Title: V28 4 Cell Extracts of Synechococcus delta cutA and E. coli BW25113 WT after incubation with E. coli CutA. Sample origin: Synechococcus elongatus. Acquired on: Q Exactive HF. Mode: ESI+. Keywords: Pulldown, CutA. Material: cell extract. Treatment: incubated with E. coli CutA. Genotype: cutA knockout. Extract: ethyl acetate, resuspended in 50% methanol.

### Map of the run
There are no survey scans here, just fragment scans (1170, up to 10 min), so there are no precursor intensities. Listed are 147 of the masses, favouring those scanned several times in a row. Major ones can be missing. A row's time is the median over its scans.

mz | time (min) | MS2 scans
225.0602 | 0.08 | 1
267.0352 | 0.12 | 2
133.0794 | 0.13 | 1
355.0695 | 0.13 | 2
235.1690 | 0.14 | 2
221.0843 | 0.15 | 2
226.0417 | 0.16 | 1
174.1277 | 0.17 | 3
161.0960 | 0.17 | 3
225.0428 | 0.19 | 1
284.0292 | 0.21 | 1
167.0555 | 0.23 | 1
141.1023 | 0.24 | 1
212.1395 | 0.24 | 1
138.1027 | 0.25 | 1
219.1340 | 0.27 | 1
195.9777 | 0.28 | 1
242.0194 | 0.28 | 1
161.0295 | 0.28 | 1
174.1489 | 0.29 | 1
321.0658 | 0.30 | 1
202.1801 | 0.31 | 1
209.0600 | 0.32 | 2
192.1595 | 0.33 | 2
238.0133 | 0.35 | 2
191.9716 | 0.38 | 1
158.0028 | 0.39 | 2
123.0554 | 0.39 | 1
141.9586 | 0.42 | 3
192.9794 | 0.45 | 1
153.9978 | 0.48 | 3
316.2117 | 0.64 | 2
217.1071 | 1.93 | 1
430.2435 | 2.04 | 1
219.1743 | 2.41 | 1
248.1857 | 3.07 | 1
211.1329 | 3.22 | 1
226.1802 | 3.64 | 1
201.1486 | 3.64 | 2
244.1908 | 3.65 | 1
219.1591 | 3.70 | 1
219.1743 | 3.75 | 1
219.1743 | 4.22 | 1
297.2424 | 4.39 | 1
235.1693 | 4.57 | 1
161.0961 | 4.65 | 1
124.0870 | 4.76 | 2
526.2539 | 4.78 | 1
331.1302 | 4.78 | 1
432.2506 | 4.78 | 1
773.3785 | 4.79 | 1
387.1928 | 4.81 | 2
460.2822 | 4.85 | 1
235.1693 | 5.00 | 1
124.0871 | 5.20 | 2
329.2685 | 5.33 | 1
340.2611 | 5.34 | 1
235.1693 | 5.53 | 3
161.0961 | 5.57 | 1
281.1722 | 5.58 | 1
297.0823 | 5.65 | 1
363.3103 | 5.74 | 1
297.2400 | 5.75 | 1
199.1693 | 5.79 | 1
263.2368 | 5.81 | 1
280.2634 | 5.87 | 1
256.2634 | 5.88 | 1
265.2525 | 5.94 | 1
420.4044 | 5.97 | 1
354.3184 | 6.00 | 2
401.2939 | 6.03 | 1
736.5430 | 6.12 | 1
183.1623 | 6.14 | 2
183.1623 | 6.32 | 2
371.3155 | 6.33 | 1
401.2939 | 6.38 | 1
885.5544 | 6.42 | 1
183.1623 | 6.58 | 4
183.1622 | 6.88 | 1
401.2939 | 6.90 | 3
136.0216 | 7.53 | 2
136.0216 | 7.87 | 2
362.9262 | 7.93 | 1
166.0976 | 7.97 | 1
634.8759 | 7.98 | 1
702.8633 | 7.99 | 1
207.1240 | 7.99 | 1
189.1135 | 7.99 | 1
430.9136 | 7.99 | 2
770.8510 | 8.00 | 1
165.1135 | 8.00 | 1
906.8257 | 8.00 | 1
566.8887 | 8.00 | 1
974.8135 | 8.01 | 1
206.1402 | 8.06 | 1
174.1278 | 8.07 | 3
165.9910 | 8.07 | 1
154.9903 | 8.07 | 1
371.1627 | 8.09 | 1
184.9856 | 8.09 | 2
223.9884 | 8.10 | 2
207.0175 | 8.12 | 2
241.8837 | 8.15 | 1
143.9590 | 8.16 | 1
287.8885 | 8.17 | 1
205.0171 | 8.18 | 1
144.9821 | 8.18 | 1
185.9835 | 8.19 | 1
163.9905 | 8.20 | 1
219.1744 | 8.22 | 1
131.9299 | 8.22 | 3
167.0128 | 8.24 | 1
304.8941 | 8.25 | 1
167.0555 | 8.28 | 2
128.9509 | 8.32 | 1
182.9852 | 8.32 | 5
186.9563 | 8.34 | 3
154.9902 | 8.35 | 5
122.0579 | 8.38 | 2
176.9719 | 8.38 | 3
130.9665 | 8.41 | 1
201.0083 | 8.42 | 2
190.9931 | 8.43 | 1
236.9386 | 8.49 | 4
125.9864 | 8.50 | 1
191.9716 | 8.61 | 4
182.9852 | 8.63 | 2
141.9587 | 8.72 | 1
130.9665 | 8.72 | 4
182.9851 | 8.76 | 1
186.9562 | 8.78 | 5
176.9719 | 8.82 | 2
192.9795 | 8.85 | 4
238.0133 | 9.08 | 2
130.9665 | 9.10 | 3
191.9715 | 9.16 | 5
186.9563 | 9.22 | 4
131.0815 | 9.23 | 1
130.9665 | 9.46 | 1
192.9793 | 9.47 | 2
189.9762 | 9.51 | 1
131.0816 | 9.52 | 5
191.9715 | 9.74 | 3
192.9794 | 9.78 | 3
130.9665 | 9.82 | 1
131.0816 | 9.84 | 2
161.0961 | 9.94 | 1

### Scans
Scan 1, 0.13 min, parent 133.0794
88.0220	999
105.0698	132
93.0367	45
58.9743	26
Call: [M+H]+ of C5H12N2S; best candidate, uncertain: Tetramethylthiourea, CN(C)C(=S)N(C)C. Confidence 0.62. Likely class: Thioureas.
Chance of each structure for C5H12N2S [M+H]+: 0.62 Tetramethylthiourea, CN(C)C(=S)N(C)C; 0.04 N,N'-Diethylthiourea, CCNC(=S)NCC; 0.34 not listed
Assigned peaks: 88.0220: C3H6NS+ loss of C2H7N

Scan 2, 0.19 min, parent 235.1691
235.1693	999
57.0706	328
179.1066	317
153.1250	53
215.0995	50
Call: C15H23O2+; most likely C15H22O2 as [M+H]+. No structure assigned. Confidence 0.91.
Chance of each structure for C15H22O2 [M+H]+: 0.38 3,5-Ditert-butyl-4-hydroxybenzaldehyde, CC(C)(C)c1cc(C=O)cc(C(C)(C)C)c1O; 0.06 3,5-Di-tert-butylsalicylaldehyde, CC(C)(C)c1cc(C=O)c(O)c(C(C)(C)C)c1; 0.56 not listed
Assigned peaks: 57.0706: C4H9+; 179.1066: C11H15O2+ loss of C4H8; 235.1693: C15H23O2+ precursor

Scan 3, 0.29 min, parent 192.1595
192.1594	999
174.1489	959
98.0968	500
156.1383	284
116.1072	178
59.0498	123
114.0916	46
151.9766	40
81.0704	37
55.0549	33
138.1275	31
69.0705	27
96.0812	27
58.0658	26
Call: Putatively Triisopropanolamine (C9H21NO3, [M+H]+): CC(O)CN(CC(C)O)CC(C)O.
Assigned peaks: 59.0498: C3H7O+; 81.0704: C6H9+; 96.0812: C6H10N+; 98.0968: C6H12N+; 114.0916: C6H12NO+; 116.1072: C6H14NO+ loss of C3H8O2; 138.1275: C9H16N+ loss of 3 H2O; 156.1383: C9H18NO+ loss of 2 H2O; 174.1489: C9H20NO2+ loss of H2O; 192.1594: C9H22NO3+ precursor

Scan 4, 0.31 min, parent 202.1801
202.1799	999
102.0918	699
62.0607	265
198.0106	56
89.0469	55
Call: [M+H]+ of C11H23NO2; best candidate, uncertain: 4-Hydroxy-1-(2-hydroxyethyl)-2,2,6,6-tetramethylpiperidine, CC1(C)CC(O)CC(C)(C)N1CCO. Confidence 0.65.
Chance of each structure for C11H23NO2 [M+H]+: 0.65 4-Hydroxy-1-(2-hydroxyethyl)-2,2,6,6-tetramethylpiperidine, CC1(C)CC(O)CC(C)(C)N1CCO; 0.03 1-(methoxymethyl)-2,2,6,6-tetramethylpiperidin-4-ol, COCN1C(C)(C)CC(O)CC1(C)C; 0.32 not listed
Assigned peaks: 62.0607: C2H8NO+; 102.0918: C5H12NO+; 202.1799: C11H24NO2+ precursor

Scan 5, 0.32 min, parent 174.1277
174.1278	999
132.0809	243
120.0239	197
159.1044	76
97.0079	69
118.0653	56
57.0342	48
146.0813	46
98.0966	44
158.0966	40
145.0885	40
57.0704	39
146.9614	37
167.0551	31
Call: C12H16N+; most likely C12H15N as [M+H]+. No structure assigned. Confidence 0.92.
Chance of each structure for C12H15N [M+H]+: 0.15 2,2,4-Trimethyl-1,2-dihydroquinoline, CC1=CC(C)(C)Nc2ccccc21; 0.85 not listed
Assigned peaks: 57.0704: C4H9+; 98.0966: C6H12N+ loss of C6H4; 118.0653: C8H8N+ loss of C4H8; 132.0809: C9H10N+ loss of C3H6; 145.0885: C10H11N+•; 158.0966: C11H12N+ loss of CH4; 159.1044: C11H13N+•; 174.1278: C12H16N+ precursor

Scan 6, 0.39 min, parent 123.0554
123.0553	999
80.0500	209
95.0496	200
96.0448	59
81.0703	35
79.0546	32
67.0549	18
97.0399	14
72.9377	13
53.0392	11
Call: Likely Nicotinamide, NC(=O)c1cccnc1 (C6H6N2O, [M+H]+). Confidence 0.82. Likely class: Pyridines and derivatives.
Chance of each structure for C6H6N2O [M+H]+: 0.82 Nicotinamide, NC(=O)c1cccnc1; 0.18 not listed
Assigned peaks: 53.0392: C4H5+ loss of C2H2N2O; 67.0549: C5H7+ loss of CN2O; 80.0500: C5H6N+ loss of HNCO; 96.0448: C5H6NO+ loss of HCN; 97.0399: C4H5N2O+ loss of C2H2; 123.0553: C6H7N2O+ precursor

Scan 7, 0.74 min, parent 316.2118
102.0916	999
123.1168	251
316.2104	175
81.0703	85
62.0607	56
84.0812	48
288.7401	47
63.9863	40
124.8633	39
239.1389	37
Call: C16H30NO5+; most likely C16H29NO5 as [M+H]+. No structure assigned. Confidence 0.89. Likely class: Fatty Acyls.
Chance of each structure for C16H29NO5 [M+H]+: 0.11 COC(=O)CCC(=O)OCCN1C(C)(C)CC(O)CC1(C)C; 0.03 CC1(C)CC(OC(=O)CCCC(=O)O)CC(C)(C)N1CCO (in silico); 0.03 COC(=O)CCC(=O)OC1CC(C)(C)N(CCO)C(C)(C)C1 (in silico); 0.83 not listed
Assigned peaks: 62.0607: C2H8NO+; 81.0703: C6H9+; 84.0812: C5H10N+; 102.0916: C5H12NO+; 123.1168: C9H15+; 316.2104: C16H30NO5+ precursor

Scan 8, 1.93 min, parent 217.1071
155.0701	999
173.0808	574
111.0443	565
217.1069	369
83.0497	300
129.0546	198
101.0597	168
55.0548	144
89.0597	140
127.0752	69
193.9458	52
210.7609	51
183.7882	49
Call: [M+H]+ of C10H16O5; best candidate, uncertain: Lactone G (AA-DEG), O=C1CCCCC(=O)OCCOCCO1. Confidence 0.61.
Chance of each structure for C10H16O5 [M+H]+: 0.61 Lactone G (AA-DEG), O=C1CCCCC(=O)OCCOCCO1; 0.39 not listed
Assigned peaks: 55.0548: C4H7+; 83.0497: C5H7O+; 89.0597: C4H9O2+; 101.0597: C5H9O2+; 111.0443: C6H7O2+; 127.0752: C7H11O2+ loss of C3H6O3; 129.0546: C6H9O3+ loss of C4H8O2; 155.0701: C8H11O3+ loss of C2H6O2; 173.0808: C8H13O4+ loss of C2H4O; 217.1069: C10H17O5+ precursor

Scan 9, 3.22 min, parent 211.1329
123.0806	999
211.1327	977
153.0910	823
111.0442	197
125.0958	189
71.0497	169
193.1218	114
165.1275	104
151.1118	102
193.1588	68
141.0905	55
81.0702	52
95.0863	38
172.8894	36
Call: C12H19O3+; most likely C12H18O3 as [M+H]+. No structure assigned. Confidence 0.81.
Assigned peaks: 71.0497: C4H7O+; 81.0702: C6H9+; 111.0442: C6H7O2+; 123.0806: C8H11O+ loss of C4H8O2; 125.0958: C8H13O+ loss of C4H6O2; 141.0905: C8H13O2+ loss of C4H6O; 151.1118: C10H15O+ loss of C2H4O2; 153.0910: C9H13O2+ loss of C3H6O; 165.1275: C11H17O+ loss of CH2O2; 193.1218: C12H17O2+ loss of H2O; 211.1327: C12H19O3+ precursor

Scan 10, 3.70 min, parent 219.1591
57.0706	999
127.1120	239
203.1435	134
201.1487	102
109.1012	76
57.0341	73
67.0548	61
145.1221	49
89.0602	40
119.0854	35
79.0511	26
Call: C11H23O4+; most likely C11H22O4 as [M+H]+. No structure assigned. Confidence 0.99. Likely class: Glycerolipids.
Assigned peaks: 57.0341: C3H5O+; 57.0706: C4H9+; 67.0548: C5H7+; 89.0602: C4H9O2+; 109.1012: C8H13+; 127.1120: C8H15O+ loss of C3H8O3; 145.1221: C8H17O2+ loss of C3H6O2; 201.1487: C11H21O3+ loss of H2O

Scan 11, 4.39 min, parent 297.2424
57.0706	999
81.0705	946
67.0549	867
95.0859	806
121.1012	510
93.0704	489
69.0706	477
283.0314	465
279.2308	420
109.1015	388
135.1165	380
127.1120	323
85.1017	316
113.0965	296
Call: Tentatively the lipid FA 18:1;O2 (C18H34O4, [M+H-H2O]+). Confidence 0.52.
Assigned peaks: 57.0706: C4H9+; 67.0549: C5H7+; 69.0706: C5H9+; 81.0705: C6H9+; 85.1017: C6H13+; 93.0704: C7H9+; 95.0859: C7H11+; 109.1015: C8H13+; 113.0965: C7H13O+; 121.1012: C9H13+; 127.1120: C8H15O+; 135.1165: C10H15+

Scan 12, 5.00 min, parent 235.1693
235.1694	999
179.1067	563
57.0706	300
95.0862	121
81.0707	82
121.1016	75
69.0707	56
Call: [M+H]+ of C15H22O2; best candidate, uncertain: 3,5-Ditert-butyl-4-hydroxybenzaldehyde, CC(C)(C)c1cc(C=O)cc(C(C)(C)C)c1O. Confidence 0.64.
Chance of each structure for C15H22O2 [M+H]+: 0.64 3,5-Ditert-butyl-4-hydroxybenzaldehyde, CC(C)(C)c1cc(C=O)cc(C(C)(C)C)c1O; 0.06 3,5-Di-tert-butylsalicylaldehyde, CC(C)(C)c1cc(C=O)c(O)c(C(C)(C)C)c1; 0.30 not listed
Assigned peaks: 57.0706: C4H9+; 69.0707: C5H9+; 81.0707: C6H9+; 95.0862: C7H11+; 121.1016: C9H13+; 179.1067: C11H15O2+ loss of C4H8; 235.1694: C15H23O2+ precursor

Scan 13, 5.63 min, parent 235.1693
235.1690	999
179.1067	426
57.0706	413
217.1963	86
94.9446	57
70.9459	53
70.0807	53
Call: C15H23O2+; most likely C15H22O2 as [M+H]+. No structure assigned. Confidence 0.97.
Chance of each structure for C15H22O2 [M+H]+: 0.46 3,5-Ditert-butyl-4-hydroxybenzaldehyde, CC(C)(C)c1cc(C=O)cc(C(C)(C)C)c1O; 0.04 3,5-Di-tert-butylsalicylaldehyde, CC(C)(C)c1cc(C=O)c(O)c(C(C)(C)C)c1; 0.50 not listed
Assigned peaks: 57.0706: C4H9+; 179.1067: C11H15O2+ loss of C4H8; 235.1690: C15H23O2+ precursor

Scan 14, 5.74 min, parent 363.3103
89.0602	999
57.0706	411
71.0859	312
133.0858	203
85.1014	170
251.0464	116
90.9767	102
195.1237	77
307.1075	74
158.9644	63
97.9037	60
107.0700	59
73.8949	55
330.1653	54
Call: Likely 3,6,9,12-Tetraoxatetracosan-1-ol, CCCCCCCCCCCCOCCOCCOCCOCCO or a close isomer (C20H42O5, [M+H]+). Confidence 0.88. Likely class: Organooxygen compounds.
Assigned peaks: 57.0706: C4H9+; 71.0859: C5H11+; 85.1014: C6H13+; 107.0700: C4H11O3+; 195.1237: C8H19O5+

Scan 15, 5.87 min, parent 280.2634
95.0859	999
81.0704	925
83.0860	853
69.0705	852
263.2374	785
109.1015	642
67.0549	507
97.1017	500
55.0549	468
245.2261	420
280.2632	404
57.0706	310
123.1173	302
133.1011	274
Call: Tentatively the lipid FA 18:2 amide (C18H33NO, [M+H]+). Confidence 0.66.
Assigned peaks: 55.0549: C4H7+; 57.0706: C4H9+; 67.0549: C5H7+; 69.0705: C5H9+; 81.0704: C6H9+; 83.0860: C6H11+; 95.0859: C7H11+; 97.1017: C7H13+; 109.1015: C8H13+; 123.1173: C9H15+; 133.1011: C10H13+; 245.2261: C18H29+ loss of H2O + NH3; 263.2374: C18H31O+ loss of NH3; 280.2632: C18H34NO+ precursor

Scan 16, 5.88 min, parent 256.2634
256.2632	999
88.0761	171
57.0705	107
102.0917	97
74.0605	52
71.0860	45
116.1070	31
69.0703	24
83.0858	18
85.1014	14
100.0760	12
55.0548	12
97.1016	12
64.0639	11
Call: Likely Palmitamide, CCCCCCCCCCCCCCCC(N)=O or a close isomer (C16H33NO, [M+H]+). Confidence 0.88. Likely class: Fatty Acyls.
Assigned peaks: 55.0548: C4H7+; 57.0705: C4H9+; 69.0703: C5H9+; 71.0860: C5H11+; 74.0605: C3H8NO+; 83.0858: C6H11+; 85.1014: C6H13+; 88.0761: C4H10NO+; 97.1016: C7H13+; 100.0760: C5H10NO+; 102.0917: C5H12NO+; 116.1070: C6H14NO+; 256.2632: C16H34NO+ precursor

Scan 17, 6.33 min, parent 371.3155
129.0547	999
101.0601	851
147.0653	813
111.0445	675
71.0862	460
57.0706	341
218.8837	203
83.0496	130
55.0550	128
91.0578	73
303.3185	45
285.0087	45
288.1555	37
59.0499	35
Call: Neutral formula C22H42O4 ([M+H]+); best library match Di(2-ethylhexyl) adipate, SMILES CCCCC(CC)COC(=O)CCCCC(=O)OCC(CC)CCCC. Belongs to Fatty Acyls.
Assigned peaks: 55.0550: C4H7+; 57.0706: C4H9+; 71.0862: C5H11+; 83.0496: C5H7O+; 101.0601: C5H9O2+; 111.0445: C6H7O2+; 129.0547: C6H9O3+; 147.0653: C6H11O4+

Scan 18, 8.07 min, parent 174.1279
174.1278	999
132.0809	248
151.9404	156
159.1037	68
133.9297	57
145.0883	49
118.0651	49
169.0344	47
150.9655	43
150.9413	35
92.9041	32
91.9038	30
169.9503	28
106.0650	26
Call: Likely 2,2,4-Trimethyl-1,2-dihydroquinoline, CC1=CC(C)(C)Nc2ccccc21 (C12H15N, [M+H]+).

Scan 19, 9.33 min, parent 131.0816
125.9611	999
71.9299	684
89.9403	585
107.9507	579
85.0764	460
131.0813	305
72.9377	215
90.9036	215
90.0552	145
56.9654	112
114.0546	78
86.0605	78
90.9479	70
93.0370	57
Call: C5H11N2O2+; most likely C5H10N2O2 as [M+H]+. No structure assigned. Much of the strong signal is not assigned to this ion.

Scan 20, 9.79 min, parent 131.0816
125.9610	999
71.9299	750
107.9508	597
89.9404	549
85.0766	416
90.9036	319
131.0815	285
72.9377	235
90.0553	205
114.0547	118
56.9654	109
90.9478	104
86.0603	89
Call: C5H11N2O2+; most likely C5H10N2O2 as [M+H]+. No structure assigned. Much of the strong signal is not assigned to this ion.

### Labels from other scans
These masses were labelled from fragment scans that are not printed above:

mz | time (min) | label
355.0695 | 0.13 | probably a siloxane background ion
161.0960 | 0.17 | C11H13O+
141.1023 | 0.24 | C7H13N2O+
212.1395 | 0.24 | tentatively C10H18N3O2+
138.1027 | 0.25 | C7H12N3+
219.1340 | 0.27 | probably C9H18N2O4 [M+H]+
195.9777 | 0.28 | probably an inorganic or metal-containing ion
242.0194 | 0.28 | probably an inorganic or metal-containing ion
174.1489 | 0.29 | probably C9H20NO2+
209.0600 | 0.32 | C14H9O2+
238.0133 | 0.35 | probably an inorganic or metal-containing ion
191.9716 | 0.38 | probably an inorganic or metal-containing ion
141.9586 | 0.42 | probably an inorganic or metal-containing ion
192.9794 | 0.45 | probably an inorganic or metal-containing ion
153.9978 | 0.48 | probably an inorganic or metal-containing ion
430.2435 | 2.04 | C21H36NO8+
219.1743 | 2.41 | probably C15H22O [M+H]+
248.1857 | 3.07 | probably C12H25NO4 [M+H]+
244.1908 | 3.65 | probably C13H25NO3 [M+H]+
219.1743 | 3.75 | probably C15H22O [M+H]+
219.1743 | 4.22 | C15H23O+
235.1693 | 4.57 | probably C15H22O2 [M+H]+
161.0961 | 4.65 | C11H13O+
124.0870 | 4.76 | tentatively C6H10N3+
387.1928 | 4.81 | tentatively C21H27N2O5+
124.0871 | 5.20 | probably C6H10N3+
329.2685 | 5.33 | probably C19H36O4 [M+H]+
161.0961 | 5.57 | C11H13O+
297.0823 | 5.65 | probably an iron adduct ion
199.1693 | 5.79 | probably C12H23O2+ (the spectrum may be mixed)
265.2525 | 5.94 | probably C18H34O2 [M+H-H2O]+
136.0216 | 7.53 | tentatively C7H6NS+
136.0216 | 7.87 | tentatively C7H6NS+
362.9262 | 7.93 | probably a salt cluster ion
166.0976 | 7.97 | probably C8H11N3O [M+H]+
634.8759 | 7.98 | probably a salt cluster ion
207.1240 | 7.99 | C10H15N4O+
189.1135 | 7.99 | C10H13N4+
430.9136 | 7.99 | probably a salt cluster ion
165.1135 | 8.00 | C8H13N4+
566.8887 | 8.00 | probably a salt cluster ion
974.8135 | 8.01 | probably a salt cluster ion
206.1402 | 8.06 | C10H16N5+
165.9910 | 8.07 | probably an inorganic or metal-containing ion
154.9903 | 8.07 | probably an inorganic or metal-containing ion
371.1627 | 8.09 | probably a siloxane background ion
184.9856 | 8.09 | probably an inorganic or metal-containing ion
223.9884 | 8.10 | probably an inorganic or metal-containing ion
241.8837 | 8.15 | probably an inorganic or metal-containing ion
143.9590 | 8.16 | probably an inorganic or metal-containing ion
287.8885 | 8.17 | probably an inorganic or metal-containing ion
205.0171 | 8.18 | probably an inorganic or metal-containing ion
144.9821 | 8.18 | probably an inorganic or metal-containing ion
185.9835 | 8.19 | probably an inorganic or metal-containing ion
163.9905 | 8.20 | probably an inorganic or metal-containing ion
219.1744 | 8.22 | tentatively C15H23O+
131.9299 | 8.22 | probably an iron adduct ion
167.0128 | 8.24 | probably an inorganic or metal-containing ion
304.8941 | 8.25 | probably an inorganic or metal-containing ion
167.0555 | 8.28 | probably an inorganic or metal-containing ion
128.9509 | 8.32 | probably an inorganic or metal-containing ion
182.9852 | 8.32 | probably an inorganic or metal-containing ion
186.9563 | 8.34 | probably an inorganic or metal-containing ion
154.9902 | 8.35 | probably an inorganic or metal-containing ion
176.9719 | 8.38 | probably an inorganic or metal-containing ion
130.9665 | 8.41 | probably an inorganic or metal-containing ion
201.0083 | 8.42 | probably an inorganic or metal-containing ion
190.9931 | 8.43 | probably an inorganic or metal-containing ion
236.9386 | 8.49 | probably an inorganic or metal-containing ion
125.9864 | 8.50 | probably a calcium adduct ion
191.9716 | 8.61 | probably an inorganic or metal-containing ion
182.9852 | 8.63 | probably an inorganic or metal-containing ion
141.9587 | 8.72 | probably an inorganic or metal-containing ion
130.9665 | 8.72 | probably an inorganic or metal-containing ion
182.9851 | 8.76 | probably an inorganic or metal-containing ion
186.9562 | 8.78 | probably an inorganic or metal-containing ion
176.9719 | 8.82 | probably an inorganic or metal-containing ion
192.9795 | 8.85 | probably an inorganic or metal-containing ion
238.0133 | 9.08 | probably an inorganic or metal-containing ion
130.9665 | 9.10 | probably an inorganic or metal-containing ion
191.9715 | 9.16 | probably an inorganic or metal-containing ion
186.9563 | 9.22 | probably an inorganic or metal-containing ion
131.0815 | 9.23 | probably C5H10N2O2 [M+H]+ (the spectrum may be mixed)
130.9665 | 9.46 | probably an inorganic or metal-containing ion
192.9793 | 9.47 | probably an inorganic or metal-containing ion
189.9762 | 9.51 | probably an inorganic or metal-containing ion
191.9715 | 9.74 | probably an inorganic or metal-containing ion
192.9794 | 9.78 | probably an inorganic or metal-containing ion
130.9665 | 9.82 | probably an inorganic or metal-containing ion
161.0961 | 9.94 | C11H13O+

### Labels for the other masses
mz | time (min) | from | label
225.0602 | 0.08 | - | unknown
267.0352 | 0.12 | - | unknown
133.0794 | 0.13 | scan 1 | tentatively Tetramethylthiourea, C5H12N2S [M+H]+, usually a lab contaminant
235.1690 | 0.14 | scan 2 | probably C15H22O2 [M+H]+
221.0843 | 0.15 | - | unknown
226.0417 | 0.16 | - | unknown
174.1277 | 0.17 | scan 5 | probably C12H15N [M+H]+
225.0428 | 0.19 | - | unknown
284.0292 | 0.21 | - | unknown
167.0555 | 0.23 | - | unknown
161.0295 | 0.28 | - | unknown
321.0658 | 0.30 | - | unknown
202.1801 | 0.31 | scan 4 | tentatively 4-Hydroxy-1-(2-hydroxyethyl)-2,2,6,6-tetramethylpiperidine, C11H23NO2 [M+H]+, usually a lab contaminant
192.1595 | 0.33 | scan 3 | putatively Triisopropanolamine, C9H21NO3 [M+H]+, usually a lab contaminant
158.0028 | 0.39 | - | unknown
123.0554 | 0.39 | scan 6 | likely Nicotinamide, C6H6N2O [M+H]+
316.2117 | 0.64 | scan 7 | probably C16H29NO5 [M+H]+
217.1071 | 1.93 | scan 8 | tentatively Lactone G (AA-DEG), C10H16O5 [M+H]+, usually a lab contaminant
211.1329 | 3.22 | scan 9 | probably C12H18O3 [M+H]+
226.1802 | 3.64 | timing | probably [M+H-H2O]+ of the molecule that gives 244.1908 (C13H25NO3)
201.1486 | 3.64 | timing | probably [M+H-H2O]+ of the molecule that gives 219.1591 (C11H22O4)
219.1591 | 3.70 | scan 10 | probably C11H22O4 [M+H]+
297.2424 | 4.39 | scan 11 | tentatively FA 18:1;O2, C18H34O4 [M+H-H2O]+
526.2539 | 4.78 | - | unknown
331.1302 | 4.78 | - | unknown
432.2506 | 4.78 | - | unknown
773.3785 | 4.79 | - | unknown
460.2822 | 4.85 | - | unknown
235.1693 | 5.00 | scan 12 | tentatively 3,5-Ditert-butyl-4-hydroxybenzaldehyde, C15H22O2 [M+H]+, usually a lab contaminant
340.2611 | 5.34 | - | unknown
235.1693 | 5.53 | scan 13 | probably C15H22O2 [M+H]+
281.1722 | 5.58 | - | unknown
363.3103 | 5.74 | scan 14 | likely 3,6,9,12-Tetraoxatetracosan-1-ol or an isomer, C20H42O5 [M+H]+, usually a lab contaminant
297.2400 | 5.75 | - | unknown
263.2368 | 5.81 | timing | probably [M+H-NH3]+ of the molecule that gives 280.2634 (tentatively FA 18:2 amide)
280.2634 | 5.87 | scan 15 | tentatively FA 18:2 amide, C18H33NO [M+H]+
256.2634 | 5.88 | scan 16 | likely Palmitamide or an isomer, C16H33NO [M+H]+, usually a lab contaminant
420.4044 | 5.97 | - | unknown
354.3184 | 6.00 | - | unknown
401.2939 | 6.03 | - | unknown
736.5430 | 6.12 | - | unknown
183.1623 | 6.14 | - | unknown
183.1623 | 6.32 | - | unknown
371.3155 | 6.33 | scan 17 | putatively Di(2-ethylhexyl) adipate, C22H42O4 [M+H]+, usually a lab contaminant
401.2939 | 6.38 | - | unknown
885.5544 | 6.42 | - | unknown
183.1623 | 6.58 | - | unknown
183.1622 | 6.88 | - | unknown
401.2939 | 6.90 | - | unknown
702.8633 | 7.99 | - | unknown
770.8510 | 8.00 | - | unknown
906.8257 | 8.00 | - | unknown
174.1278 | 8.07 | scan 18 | likely 2,2,4-Trimethyl-1,2-dihydroquinoline, C12H15N [M+H]+, usually a lab contaminant
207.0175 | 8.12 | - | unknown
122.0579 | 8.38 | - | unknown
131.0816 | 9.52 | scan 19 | probably C5H10N2O2 [M+H]+ (the spectrum may be mixed)
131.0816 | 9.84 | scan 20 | probably C5H10N2O2 [M+H]+ (the spectrum may be mixed)

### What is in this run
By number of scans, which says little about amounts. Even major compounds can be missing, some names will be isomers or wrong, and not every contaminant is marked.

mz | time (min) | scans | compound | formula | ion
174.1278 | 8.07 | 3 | likely 2,2,4-Trimethyl-1,2-dihydroquinoline, usually a lab contaminant | C12H15N | [M+H]+
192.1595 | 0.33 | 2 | putatively Triisopropanolamine, usually a lab contaminant | C9H21NO3 | [M+H]+
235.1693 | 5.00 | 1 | tentatively 3,5-Ditert-butyl-4-hydroxybenzaldehyde, usually a lab contaminant | C15H22O2 | [M+H]+
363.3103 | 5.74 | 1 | likely 3,6,9,12-Tetraoxatetracosan-1-ol or an isomer, usually a lab contaminant | C20H42O5 | [M+H]+
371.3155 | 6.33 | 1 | putatively Di(2-ethylhexyl) adipate, usually a lab contaminant | C22H42O4 | [M+H]+
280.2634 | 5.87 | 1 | tentatively FA 18:2 amide | C18H33NO | [M+H]+
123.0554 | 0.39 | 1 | likely Nicotinamide | C6H6N2O | [M+H]+
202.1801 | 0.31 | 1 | tentatively 4-Hydroxy-1-(2-hydroxyethyl)-2,2,6,6-tetramethylpiperidine, usually a lab contaminant | C11H23NO2 | [M+H]+
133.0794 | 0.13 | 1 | tentatively Tetramethylthiourea, usually a lab contaminant | C5H12N2S | [M+H]+
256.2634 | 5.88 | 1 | likely Palmitamide or an isomer, usually a lab contaminant | C16H33NO | [M+H]+
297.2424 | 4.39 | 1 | tentatively FA 18:1;O2 | C18H34O4 | [M+H-H2O]+
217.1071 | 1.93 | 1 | tentatively Lactone G (AA-DEG), usually a lab contaminant | C10H16O5 | [M+H]+